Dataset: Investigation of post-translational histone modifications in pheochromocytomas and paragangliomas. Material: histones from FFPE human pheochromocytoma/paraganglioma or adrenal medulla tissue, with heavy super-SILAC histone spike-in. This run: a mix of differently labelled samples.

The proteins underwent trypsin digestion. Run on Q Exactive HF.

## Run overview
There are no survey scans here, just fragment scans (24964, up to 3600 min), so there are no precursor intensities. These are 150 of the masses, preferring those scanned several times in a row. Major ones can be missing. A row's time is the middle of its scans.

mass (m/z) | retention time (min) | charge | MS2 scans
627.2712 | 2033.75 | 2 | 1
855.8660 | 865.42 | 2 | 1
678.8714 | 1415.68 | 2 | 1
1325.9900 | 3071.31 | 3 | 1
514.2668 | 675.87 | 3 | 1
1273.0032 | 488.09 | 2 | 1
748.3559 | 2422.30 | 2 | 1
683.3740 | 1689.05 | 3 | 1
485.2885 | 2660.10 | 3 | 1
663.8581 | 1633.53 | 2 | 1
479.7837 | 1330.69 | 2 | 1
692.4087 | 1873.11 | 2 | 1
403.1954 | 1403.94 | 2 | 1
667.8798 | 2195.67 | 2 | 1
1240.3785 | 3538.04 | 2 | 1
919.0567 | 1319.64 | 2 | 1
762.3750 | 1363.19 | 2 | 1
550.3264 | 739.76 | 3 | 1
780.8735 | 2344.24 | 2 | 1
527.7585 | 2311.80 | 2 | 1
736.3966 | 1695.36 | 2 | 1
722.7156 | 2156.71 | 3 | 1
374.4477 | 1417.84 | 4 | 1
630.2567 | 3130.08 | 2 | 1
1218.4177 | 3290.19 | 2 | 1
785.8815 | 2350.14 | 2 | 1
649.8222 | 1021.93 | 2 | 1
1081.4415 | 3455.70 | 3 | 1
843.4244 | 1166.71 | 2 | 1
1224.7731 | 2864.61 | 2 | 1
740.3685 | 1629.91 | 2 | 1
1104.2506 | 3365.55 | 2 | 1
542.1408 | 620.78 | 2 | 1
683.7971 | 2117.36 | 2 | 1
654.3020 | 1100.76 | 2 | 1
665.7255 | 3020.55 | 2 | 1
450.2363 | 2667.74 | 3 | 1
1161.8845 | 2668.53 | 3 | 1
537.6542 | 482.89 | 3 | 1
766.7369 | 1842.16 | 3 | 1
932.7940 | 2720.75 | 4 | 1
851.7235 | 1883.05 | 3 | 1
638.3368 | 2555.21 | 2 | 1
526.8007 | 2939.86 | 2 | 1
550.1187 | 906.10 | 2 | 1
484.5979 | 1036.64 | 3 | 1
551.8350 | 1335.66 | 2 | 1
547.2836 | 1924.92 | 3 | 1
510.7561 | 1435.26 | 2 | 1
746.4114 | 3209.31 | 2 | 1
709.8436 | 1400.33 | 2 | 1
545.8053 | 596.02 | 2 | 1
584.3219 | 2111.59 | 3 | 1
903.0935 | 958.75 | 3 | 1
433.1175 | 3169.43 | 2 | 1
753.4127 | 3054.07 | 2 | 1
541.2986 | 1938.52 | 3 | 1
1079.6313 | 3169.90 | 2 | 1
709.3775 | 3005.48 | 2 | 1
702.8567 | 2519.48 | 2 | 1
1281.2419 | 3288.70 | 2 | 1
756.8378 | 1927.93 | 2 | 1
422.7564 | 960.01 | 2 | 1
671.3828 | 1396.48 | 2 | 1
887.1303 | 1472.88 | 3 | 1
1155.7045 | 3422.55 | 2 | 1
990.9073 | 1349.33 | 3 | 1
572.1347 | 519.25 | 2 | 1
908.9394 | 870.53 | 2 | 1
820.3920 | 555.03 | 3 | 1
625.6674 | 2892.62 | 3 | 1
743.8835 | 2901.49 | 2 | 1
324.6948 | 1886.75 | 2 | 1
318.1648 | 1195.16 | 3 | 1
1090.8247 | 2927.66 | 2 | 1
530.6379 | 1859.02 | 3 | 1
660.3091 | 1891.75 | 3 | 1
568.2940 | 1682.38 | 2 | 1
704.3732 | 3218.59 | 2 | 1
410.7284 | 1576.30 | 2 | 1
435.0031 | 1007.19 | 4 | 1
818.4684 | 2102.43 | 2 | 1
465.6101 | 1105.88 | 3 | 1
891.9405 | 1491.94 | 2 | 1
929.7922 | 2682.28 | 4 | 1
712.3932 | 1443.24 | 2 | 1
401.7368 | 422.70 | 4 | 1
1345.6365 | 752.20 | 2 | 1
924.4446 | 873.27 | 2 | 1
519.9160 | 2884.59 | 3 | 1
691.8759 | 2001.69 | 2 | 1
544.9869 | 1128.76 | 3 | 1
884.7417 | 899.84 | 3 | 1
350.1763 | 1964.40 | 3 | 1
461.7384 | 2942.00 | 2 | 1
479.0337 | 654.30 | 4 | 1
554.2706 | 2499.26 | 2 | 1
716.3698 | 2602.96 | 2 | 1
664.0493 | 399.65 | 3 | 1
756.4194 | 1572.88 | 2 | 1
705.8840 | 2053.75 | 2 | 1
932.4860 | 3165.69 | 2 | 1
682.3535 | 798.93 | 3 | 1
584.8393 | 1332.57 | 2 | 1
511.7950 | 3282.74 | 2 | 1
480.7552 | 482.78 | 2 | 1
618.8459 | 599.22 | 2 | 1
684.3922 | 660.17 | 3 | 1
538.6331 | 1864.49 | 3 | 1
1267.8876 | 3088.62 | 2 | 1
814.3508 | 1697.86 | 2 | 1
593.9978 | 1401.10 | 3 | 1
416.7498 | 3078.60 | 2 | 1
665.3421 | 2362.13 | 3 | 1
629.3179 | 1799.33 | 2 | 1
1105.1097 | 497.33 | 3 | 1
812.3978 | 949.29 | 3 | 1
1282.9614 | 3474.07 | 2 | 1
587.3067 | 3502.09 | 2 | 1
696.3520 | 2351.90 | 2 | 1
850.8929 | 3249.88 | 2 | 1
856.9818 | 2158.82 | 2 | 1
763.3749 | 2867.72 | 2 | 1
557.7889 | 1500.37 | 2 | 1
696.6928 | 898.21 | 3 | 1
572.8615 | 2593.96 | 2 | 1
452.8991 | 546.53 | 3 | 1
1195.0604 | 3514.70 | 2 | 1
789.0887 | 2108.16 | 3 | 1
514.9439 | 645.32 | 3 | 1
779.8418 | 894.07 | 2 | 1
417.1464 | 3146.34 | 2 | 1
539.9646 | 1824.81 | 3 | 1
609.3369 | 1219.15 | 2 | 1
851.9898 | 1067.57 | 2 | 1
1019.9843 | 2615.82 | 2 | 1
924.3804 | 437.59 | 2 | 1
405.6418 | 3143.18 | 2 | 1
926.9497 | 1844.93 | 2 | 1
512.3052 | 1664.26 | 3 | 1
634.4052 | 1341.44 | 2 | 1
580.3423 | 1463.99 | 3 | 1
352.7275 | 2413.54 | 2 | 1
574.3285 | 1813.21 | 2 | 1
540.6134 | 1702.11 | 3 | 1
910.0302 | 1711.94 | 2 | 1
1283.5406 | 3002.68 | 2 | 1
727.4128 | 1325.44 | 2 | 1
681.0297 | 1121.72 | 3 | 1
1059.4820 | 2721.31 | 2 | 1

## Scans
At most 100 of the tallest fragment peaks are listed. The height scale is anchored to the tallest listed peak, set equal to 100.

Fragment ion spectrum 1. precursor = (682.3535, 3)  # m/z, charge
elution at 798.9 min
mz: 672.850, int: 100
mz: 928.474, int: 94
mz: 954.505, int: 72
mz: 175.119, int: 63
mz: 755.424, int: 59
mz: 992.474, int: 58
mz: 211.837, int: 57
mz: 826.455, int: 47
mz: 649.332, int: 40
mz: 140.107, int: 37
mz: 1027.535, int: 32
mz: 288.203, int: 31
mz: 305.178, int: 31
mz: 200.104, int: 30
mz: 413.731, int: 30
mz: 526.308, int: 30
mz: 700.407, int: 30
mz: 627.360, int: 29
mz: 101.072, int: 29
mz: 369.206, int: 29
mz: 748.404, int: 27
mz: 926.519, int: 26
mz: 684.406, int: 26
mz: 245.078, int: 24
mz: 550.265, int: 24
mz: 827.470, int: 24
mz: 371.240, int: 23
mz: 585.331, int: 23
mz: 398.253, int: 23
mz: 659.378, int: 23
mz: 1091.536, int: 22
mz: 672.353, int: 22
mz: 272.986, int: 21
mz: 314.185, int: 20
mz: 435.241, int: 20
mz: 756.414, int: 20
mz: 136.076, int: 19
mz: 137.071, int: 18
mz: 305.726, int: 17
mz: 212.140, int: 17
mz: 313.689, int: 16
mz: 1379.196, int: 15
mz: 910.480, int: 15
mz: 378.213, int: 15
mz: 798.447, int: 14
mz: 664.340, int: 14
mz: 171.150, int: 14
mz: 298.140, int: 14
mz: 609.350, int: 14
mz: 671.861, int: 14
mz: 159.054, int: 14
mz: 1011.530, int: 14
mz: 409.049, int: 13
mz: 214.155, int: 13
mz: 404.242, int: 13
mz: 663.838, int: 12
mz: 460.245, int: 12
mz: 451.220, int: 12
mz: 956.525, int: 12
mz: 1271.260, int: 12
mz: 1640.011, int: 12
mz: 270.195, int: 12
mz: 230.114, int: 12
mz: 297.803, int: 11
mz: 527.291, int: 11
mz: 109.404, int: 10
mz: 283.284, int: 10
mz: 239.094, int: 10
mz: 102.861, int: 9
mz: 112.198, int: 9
Peak labels: imm. Q (101.072), y1 (175.119), b2 (270.195), b5-H2O++ (305.178), b5++ (314.185), b6-H2O++ (369.206), y3-CH4SO (371.240), b6++ (378.213), b3 (398.253), b7++ (413.731), y3 (435.241), b4 (526.308), b9++ (527.291), y4 (550.265), b5-H2O (609.350), b5 (627.360), y5 (649.332), y6-CH4SO (684.406), y6 (748.404), b6 (755.424), b7 (826.455), a8 (926.519), y8-CH4SO (928.474), b8 (954.505), y8 (992.474), y9 (1091.536)
Peptide call: RLQQTQAQVDEVVDIM[Oxidation]R
Assignment confidence: firm, 99%

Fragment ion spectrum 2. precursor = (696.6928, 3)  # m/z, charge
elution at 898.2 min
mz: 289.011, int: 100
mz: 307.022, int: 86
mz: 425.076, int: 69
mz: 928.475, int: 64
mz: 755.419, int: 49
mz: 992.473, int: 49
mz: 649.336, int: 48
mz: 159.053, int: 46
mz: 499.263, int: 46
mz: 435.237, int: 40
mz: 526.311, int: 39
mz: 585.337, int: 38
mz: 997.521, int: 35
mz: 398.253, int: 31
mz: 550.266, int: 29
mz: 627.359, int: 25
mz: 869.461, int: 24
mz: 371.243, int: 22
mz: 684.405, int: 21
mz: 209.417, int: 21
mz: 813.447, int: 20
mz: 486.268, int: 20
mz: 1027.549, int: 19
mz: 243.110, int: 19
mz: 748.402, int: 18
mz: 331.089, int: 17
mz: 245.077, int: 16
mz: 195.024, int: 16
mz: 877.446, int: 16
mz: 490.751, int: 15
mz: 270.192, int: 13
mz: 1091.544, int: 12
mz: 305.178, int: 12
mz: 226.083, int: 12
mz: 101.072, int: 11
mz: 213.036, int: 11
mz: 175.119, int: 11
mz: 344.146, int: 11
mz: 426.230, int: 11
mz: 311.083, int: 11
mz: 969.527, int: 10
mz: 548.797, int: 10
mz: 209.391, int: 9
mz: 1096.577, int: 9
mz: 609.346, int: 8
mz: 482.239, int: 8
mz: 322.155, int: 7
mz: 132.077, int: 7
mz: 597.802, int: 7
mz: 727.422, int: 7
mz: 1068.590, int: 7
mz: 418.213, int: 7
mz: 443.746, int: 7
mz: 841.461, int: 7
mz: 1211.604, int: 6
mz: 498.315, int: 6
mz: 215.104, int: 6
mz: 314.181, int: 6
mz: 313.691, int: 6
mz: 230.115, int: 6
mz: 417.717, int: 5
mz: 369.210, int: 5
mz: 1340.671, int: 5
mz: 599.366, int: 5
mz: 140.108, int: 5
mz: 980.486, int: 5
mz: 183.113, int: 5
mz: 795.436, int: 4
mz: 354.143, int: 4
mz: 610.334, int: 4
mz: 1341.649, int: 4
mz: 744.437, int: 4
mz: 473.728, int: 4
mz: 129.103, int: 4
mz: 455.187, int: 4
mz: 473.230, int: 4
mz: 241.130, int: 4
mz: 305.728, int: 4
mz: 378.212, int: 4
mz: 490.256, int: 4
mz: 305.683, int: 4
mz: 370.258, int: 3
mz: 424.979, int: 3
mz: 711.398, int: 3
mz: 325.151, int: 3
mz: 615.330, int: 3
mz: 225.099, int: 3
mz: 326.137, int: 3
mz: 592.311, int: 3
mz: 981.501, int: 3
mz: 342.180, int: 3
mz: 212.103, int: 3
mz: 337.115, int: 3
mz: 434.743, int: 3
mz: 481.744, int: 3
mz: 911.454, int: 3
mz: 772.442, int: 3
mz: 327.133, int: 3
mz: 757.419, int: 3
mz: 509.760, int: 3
Peak labels: imm. Q (101.072), y1 (175.119), int(QT-H2O) (212.103), int(VD) (215.104), int(QT) (230.115), int(QN) (243.110), int(DE) (245.077), b2 (270.192), b5-H2O++ (305.178), b5++ (314.181), y2 (322.155), int(VDE-H2O) (326.137), int(NQV) (342.180), int(VDE) (344.146), b6-H2O++ (369.210), a3 (370.258), y3-CH4SO (371.243), b6++ (378.212), b3 (398.253), y3-NH3 (418.213), b7-H2O++ (426.230), y3 (435.237), y4-CH4SO (486.268), b8-H2O++ (490.256), b8-NH3++ (490.751), a4 (498.315), b8++ (499.263), b4 (526.311), b9++ (548.797), y4 (550.266), y5-CH4SO (585.337), b10-NH3++ (597.802), a5 (599.366), b5-H2O (609.346), b5-NH3 (610.334), b5 (627.359), y5 (649.336), y6-CH4SO (684.405), a6 (727.422), y6 (748.402), b6 (755.419), y7-CH4SO (813.447), a7 (841.461), b7 (869.461), y7 (877.446), y8-CH4SO (928.475), a8 (969.527), b8-NH3 (980.486), y8 (992.473), b8 (997.521), y9-CH4SO (1027.549), a9 (1068.590), y9 (1091.544), b9 (1096.577), b10 (1211.604), b11 (1340.671)
Peptide call: RLQQTQNQVDEVVDIM[Oxidation]R
Assignment confidence: firm, 99%

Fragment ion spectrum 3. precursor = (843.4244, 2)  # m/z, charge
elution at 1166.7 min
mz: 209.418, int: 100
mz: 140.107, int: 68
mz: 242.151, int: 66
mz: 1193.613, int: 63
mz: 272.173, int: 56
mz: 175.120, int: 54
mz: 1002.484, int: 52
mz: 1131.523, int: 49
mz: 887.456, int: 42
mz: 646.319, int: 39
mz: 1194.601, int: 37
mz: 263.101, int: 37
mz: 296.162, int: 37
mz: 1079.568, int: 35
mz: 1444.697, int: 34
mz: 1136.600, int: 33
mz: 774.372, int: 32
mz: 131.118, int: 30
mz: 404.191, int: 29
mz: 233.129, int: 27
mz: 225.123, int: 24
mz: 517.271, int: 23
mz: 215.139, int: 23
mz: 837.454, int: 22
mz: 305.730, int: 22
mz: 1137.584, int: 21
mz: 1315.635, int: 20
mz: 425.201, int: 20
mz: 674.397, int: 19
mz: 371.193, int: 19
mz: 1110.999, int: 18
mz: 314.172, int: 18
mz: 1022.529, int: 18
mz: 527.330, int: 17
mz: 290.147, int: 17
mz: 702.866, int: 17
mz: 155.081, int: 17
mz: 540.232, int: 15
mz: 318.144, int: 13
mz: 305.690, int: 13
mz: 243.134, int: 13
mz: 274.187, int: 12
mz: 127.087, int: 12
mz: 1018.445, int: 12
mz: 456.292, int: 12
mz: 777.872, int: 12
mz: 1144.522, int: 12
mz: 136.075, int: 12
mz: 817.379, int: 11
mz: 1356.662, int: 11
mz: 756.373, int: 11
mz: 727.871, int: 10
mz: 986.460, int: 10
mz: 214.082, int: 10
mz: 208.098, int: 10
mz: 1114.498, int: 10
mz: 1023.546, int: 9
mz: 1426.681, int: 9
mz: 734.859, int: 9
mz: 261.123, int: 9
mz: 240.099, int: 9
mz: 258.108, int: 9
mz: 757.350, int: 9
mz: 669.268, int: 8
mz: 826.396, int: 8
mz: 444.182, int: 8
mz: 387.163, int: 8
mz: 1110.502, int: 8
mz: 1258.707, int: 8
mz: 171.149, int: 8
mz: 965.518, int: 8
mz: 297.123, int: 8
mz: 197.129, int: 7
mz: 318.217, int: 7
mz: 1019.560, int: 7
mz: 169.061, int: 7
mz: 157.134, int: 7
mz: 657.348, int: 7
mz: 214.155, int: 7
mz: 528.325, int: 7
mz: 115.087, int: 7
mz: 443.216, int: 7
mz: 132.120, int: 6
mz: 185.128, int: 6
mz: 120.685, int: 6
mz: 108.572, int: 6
Peak labels: y1 (175.120), a2 (214.155), b2-NH3 (225.123), b2 (242.151), y2 (290.147), b3 (371.193), y3-NH3 (387.163), y3 (404.191), int(EK[Propionyl]E-H2O) (425.201), int(EK[Propionyl]E) (443.216), y4 (517.271), y5 (646.319), b12++ (756.373), y6-NH3 (757.350), y6 (774.372), y12-H2O++ (777.872), y7 (887.456), y8 (1002.484), b8-H2O (1022.529), y9-NH3 (1114.498), y9 (1131.523), y10 (1315.635), y11-H2O (1426.681), y11 (1444.697)
Peptide call: LQEK[Propionyl]EDLQELNDR
Assignment confidence: good, 90%

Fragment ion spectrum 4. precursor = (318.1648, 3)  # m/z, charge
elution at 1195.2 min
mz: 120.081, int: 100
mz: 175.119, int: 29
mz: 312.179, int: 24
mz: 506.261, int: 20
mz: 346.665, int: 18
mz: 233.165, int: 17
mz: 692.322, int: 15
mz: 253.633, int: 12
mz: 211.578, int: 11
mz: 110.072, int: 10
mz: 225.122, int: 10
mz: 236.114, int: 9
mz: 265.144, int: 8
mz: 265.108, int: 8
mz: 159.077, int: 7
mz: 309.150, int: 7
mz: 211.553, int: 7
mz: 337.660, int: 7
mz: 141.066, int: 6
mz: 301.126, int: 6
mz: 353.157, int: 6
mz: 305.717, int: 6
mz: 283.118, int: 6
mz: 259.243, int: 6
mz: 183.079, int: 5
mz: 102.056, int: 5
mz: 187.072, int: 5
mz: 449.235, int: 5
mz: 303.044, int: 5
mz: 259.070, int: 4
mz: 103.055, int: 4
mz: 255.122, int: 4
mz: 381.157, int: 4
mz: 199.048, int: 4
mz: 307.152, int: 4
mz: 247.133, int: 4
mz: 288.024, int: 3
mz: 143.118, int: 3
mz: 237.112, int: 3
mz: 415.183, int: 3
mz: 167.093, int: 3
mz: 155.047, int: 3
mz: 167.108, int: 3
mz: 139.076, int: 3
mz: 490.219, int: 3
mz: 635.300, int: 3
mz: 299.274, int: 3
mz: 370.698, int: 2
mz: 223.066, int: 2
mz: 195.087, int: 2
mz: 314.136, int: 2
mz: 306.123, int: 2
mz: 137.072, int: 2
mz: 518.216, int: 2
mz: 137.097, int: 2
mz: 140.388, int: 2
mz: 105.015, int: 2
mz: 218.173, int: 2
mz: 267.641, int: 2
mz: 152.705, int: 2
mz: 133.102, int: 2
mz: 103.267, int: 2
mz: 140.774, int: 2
Peak labels: imm. E (102.056), imm. H (110.072), imm. F (120.081), int(GE-CO) (159.077), int(GH-CO) (167.093), y1 (175.119), int(GE) (187.072), int(GH) (195.087), y3++ (225.122), a2 (233.165), y4++ (253.633), y5-H2O++ (309.150), y2 (312.179), y6-H2O++ (337.660), y6++ (346.665), y3 (449.235), y4 (506.261), y5 (635.300), y6 (692.322)
Peptide call: FLGEGHHR
Assignment confidence: firm, 99%

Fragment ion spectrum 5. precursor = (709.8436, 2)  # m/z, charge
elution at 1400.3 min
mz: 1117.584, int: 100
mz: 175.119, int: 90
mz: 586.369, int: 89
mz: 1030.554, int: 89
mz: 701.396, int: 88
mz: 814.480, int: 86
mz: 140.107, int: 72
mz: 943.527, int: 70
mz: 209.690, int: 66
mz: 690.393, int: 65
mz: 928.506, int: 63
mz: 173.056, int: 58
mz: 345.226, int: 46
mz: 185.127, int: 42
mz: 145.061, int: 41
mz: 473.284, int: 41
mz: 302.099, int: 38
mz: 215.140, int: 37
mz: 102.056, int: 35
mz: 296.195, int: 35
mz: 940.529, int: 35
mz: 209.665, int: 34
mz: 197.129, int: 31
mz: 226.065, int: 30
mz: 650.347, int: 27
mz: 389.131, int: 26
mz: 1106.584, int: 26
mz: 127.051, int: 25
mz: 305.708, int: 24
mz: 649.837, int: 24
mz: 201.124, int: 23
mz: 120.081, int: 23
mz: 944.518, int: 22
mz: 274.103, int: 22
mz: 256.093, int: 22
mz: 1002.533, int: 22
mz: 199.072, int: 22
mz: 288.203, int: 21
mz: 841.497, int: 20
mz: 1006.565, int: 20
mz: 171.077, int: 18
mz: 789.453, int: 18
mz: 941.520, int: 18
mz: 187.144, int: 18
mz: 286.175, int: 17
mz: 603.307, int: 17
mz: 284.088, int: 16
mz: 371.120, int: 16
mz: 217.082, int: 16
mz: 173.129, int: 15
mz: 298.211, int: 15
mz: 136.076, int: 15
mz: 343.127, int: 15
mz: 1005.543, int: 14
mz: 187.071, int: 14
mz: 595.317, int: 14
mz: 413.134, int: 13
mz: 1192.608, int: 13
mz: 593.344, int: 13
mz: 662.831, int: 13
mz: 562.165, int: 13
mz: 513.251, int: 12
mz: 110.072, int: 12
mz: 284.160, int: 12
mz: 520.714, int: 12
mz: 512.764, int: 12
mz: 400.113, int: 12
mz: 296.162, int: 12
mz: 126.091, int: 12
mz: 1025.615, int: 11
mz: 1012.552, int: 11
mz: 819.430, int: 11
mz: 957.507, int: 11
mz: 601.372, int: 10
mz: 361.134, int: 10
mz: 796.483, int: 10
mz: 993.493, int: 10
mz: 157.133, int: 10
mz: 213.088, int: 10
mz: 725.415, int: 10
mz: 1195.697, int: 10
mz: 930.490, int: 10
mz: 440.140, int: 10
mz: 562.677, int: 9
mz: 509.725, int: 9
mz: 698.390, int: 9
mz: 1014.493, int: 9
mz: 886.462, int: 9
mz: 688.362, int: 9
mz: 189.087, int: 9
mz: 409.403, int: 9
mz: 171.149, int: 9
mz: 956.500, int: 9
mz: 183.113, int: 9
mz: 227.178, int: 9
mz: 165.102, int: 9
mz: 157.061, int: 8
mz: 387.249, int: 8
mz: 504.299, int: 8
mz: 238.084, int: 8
Peak labels: imm. E (102.056), a2 (145.061), b2 (173.056), y1 (175.119), a3 (274.103), b3-H2O (284.088), y2 (288.203), b3 (302.099), y3 (345.226), a4 (361.134), b4-H2O (371.120), b4 (389.131), y4 (473.284), y5 (586.369), y6 (701.396), y7 (814.480), y8 (943.527), y9-H2O (1012.552), y9 (1030.554), y10 (1117.584)
Peptide call: N[Deamidated]GESSELDLQGIR
Assignment confidence: firm, 98%

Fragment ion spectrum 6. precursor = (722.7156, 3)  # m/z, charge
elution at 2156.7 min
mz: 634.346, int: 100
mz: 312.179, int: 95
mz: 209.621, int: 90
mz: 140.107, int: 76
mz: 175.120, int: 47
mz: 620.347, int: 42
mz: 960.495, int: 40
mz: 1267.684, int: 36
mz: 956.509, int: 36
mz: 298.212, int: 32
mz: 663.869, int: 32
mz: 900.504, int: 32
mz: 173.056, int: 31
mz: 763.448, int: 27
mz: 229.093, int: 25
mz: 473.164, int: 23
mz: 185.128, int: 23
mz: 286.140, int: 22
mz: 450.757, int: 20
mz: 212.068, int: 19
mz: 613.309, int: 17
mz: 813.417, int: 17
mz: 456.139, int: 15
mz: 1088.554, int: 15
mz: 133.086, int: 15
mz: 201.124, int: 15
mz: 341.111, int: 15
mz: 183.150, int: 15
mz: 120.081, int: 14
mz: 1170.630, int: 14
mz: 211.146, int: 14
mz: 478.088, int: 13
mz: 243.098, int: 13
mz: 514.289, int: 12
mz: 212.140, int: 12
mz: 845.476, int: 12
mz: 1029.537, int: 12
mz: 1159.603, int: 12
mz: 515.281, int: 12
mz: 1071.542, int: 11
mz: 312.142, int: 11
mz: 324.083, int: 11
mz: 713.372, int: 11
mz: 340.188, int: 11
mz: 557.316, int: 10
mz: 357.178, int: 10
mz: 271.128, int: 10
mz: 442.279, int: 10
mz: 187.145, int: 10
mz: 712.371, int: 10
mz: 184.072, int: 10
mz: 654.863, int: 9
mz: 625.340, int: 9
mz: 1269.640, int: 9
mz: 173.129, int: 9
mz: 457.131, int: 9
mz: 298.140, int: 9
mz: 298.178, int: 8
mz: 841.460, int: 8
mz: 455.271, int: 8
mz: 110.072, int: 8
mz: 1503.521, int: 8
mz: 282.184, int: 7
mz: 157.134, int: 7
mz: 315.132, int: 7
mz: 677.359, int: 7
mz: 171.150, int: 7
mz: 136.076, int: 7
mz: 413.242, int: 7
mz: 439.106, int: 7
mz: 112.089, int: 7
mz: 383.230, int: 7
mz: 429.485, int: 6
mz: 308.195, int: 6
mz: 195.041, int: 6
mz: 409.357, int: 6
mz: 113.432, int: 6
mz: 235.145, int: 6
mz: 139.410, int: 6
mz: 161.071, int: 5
Peak labels: imm. H (110.072), imm. R-NH3 (112.089), imm. F (120.081), y1 (175.120), b2-NH3 (212.068), b2 (229.093), int(IPP) (308.195), y2 (312.179), b3-NH3 (341.111), b4-NH3 (456.139), b4 (473.164), y5 (613.309), y11-H2O++ (625.340), y11++ (634.346), y6 (712.371), y7 (813.417), y8 (960.495), y10 (1170.630), y11 (1267.684)
Peptide call: NNEDISIIPPLFTVSVDHR
Assignment confidence: firm, 99%

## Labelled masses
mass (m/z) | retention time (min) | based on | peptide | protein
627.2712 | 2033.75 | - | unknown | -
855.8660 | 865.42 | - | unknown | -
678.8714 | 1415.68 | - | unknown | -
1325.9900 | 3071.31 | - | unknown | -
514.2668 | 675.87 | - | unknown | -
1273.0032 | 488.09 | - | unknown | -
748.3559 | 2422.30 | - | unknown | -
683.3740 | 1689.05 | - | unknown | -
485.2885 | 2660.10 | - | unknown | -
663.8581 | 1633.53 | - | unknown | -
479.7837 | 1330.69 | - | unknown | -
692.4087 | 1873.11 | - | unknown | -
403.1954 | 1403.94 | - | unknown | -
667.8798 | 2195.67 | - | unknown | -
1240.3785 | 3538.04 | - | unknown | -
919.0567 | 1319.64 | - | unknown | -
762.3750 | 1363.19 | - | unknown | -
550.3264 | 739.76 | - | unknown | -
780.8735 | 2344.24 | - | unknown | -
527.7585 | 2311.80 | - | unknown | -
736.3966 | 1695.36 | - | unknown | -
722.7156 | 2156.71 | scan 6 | NNEDISIIPPLFTVSVDHR | SSR4
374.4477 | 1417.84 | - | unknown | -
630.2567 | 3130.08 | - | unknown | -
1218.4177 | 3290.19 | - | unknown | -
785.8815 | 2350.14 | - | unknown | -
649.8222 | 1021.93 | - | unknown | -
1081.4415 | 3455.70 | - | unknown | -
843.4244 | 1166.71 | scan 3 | LQEK[Propionyl]EDLQELNDR | LMNA
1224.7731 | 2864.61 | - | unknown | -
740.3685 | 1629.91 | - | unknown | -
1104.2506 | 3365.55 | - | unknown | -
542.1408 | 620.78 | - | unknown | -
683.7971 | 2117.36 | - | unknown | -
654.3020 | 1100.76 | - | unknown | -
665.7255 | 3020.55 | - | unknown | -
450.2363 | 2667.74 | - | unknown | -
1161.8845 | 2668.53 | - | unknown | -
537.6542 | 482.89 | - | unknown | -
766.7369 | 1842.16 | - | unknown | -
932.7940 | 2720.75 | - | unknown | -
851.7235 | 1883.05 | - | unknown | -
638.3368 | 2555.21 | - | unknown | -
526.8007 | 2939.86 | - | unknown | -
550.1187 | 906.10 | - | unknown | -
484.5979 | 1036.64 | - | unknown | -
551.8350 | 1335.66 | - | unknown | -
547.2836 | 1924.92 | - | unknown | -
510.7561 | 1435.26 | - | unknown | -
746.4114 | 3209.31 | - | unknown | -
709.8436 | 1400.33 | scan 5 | N[Deamidated]GESSELDLQGIR | CNPY2
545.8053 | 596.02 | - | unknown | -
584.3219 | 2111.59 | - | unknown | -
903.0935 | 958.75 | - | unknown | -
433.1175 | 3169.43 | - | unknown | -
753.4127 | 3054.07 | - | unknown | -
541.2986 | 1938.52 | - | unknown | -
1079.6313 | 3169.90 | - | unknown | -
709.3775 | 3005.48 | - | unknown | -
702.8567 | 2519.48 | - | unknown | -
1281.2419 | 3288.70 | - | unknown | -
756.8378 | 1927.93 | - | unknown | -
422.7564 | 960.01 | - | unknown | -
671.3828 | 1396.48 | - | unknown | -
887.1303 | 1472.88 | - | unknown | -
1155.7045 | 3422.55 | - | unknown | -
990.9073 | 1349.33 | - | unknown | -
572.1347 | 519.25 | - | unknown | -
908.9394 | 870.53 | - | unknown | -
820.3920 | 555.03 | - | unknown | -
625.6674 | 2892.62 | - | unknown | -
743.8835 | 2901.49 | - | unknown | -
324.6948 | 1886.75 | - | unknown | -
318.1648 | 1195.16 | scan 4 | FLGEGHHR | CHGB
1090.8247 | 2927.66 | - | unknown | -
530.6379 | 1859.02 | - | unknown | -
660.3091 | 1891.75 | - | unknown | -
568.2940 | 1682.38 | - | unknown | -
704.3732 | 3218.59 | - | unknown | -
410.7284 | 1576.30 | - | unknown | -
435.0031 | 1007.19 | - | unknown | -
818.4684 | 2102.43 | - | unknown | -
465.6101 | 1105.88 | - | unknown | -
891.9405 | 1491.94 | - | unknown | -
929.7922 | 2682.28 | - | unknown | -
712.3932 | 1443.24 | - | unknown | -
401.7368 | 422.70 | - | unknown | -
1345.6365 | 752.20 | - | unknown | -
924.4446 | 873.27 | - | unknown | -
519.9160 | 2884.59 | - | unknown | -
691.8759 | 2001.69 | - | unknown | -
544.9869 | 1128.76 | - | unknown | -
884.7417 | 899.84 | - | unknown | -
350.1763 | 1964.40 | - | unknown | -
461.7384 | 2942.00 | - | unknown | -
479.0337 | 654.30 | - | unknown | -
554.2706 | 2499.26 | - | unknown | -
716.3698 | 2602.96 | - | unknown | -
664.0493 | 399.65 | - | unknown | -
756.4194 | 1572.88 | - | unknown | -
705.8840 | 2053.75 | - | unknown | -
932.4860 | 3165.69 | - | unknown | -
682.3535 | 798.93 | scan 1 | RLQQTQAQVDEVVDIM[Oxidation]R | VAMP2
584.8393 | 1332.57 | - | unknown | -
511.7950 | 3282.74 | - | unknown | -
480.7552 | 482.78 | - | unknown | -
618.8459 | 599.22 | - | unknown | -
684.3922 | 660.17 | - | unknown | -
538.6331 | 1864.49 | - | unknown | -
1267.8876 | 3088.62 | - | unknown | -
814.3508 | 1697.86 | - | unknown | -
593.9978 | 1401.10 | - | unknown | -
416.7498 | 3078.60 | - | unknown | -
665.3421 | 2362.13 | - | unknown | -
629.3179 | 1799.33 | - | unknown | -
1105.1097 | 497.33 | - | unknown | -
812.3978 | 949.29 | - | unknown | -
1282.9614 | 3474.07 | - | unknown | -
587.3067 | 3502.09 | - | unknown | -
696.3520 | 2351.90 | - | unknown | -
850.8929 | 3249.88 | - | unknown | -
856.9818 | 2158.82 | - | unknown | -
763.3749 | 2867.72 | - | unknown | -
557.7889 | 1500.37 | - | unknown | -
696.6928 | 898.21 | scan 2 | RLQQTQNQVDEVVDIM[Oxidation]R | VAMP3
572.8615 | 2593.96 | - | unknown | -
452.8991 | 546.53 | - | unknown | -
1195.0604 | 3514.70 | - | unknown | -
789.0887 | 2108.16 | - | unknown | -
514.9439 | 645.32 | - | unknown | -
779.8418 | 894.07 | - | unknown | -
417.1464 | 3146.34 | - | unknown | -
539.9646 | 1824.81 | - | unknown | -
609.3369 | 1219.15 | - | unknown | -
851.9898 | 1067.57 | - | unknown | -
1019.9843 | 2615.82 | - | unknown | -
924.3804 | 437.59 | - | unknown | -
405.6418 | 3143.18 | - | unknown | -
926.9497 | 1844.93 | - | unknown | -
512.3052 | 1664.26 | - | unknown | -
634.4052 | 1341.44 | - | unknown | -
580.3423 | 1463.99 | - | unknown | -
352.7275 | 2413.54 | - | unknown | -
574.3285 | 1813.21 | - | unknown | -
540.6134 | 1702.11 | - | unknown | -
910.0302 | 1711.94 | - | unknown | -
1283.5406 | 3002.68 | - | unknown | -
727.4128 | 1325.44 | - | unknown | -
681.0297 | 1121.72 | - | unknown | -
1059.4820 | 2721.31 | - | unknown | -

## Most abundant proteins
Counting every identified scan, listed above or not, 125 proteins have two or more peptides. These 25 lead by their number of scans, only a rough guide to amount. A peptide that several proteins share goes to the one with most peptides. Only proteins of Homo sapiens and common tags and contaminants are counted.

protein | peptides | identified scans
Keratin, type II cytoskeletal 1 (KRT1, P04264), a common contaminant | 27 | 58
Keratin, type I cytoskeletal 10 (KRT10, P13645), a common contaminant | 22 | 47
Trypsin (P00761, Sus scrofa), a common contaminant | 11 | 42
Albumin (ALB, P02769, Bos taurus), a common contaminant | 18 | 38
Histone H3.3 (H3-3A, P84243) (or a close relative) | 7 | 36
Histone H4 (H4C1, P62805) | 11 | 34
Secretogranin-1 (CHGB, P05060) | 8 | 30
Chromogranin-A (CHGA, P10645) | 10 | 28
Keratin, type I cytoskeletal 9 (KRT9, P35527), a common contaminant | 12 | 27
Keratin, type II cytoskeletal 2 epidermal (KRT2, P35908), a common contaminant | 17 | 24
Vesicle-associated membrane protein 2 (VAMP2, P63027) | 6 | 17
Keratin, type I cytoskeletal 14 (KRT14, P02533), a common contaminant | 10 | 16
Histone H2A type 1-B/E (H2AC4, P04908) (or a close relative) | 4 | 16
Actin, cytoplasmic 2 (ACTG1, P63261) (or a close relative) | 9 | 14
Tyrosine 3-monooxygenase (TH, P07101) | 10 | 12
Histone H2B type 3-B (H2BC26, Q8N257) (or a close relative) | 6 | 12
ProSAAS (PCSK1N, Q9UHG2) | 6 | 12
Vimentin (VIM, P08670) | 5 | 11
Tubulin beta-3 chain (TUBB3, Q13509) | 7 | 10
Tubulin alpha-1A chain (TUBA1A, Q71U36) (or a close relative) | 6 | 10
Hemoglobin subunit beta (HBB, P68871) | 6 | 10
ATP synthase F(1) complex subunit beta, mitochondrial (ATP5F1B, P06576) | 6 | 9
Lysosomal alpha-glucosidase (GAA, P10253) | 5 | 9
Hemoglobin subunit alpha (HBA1, P69905) | 5 | 9
Annexin A5 (ANXA5, P08758) | 6 | 8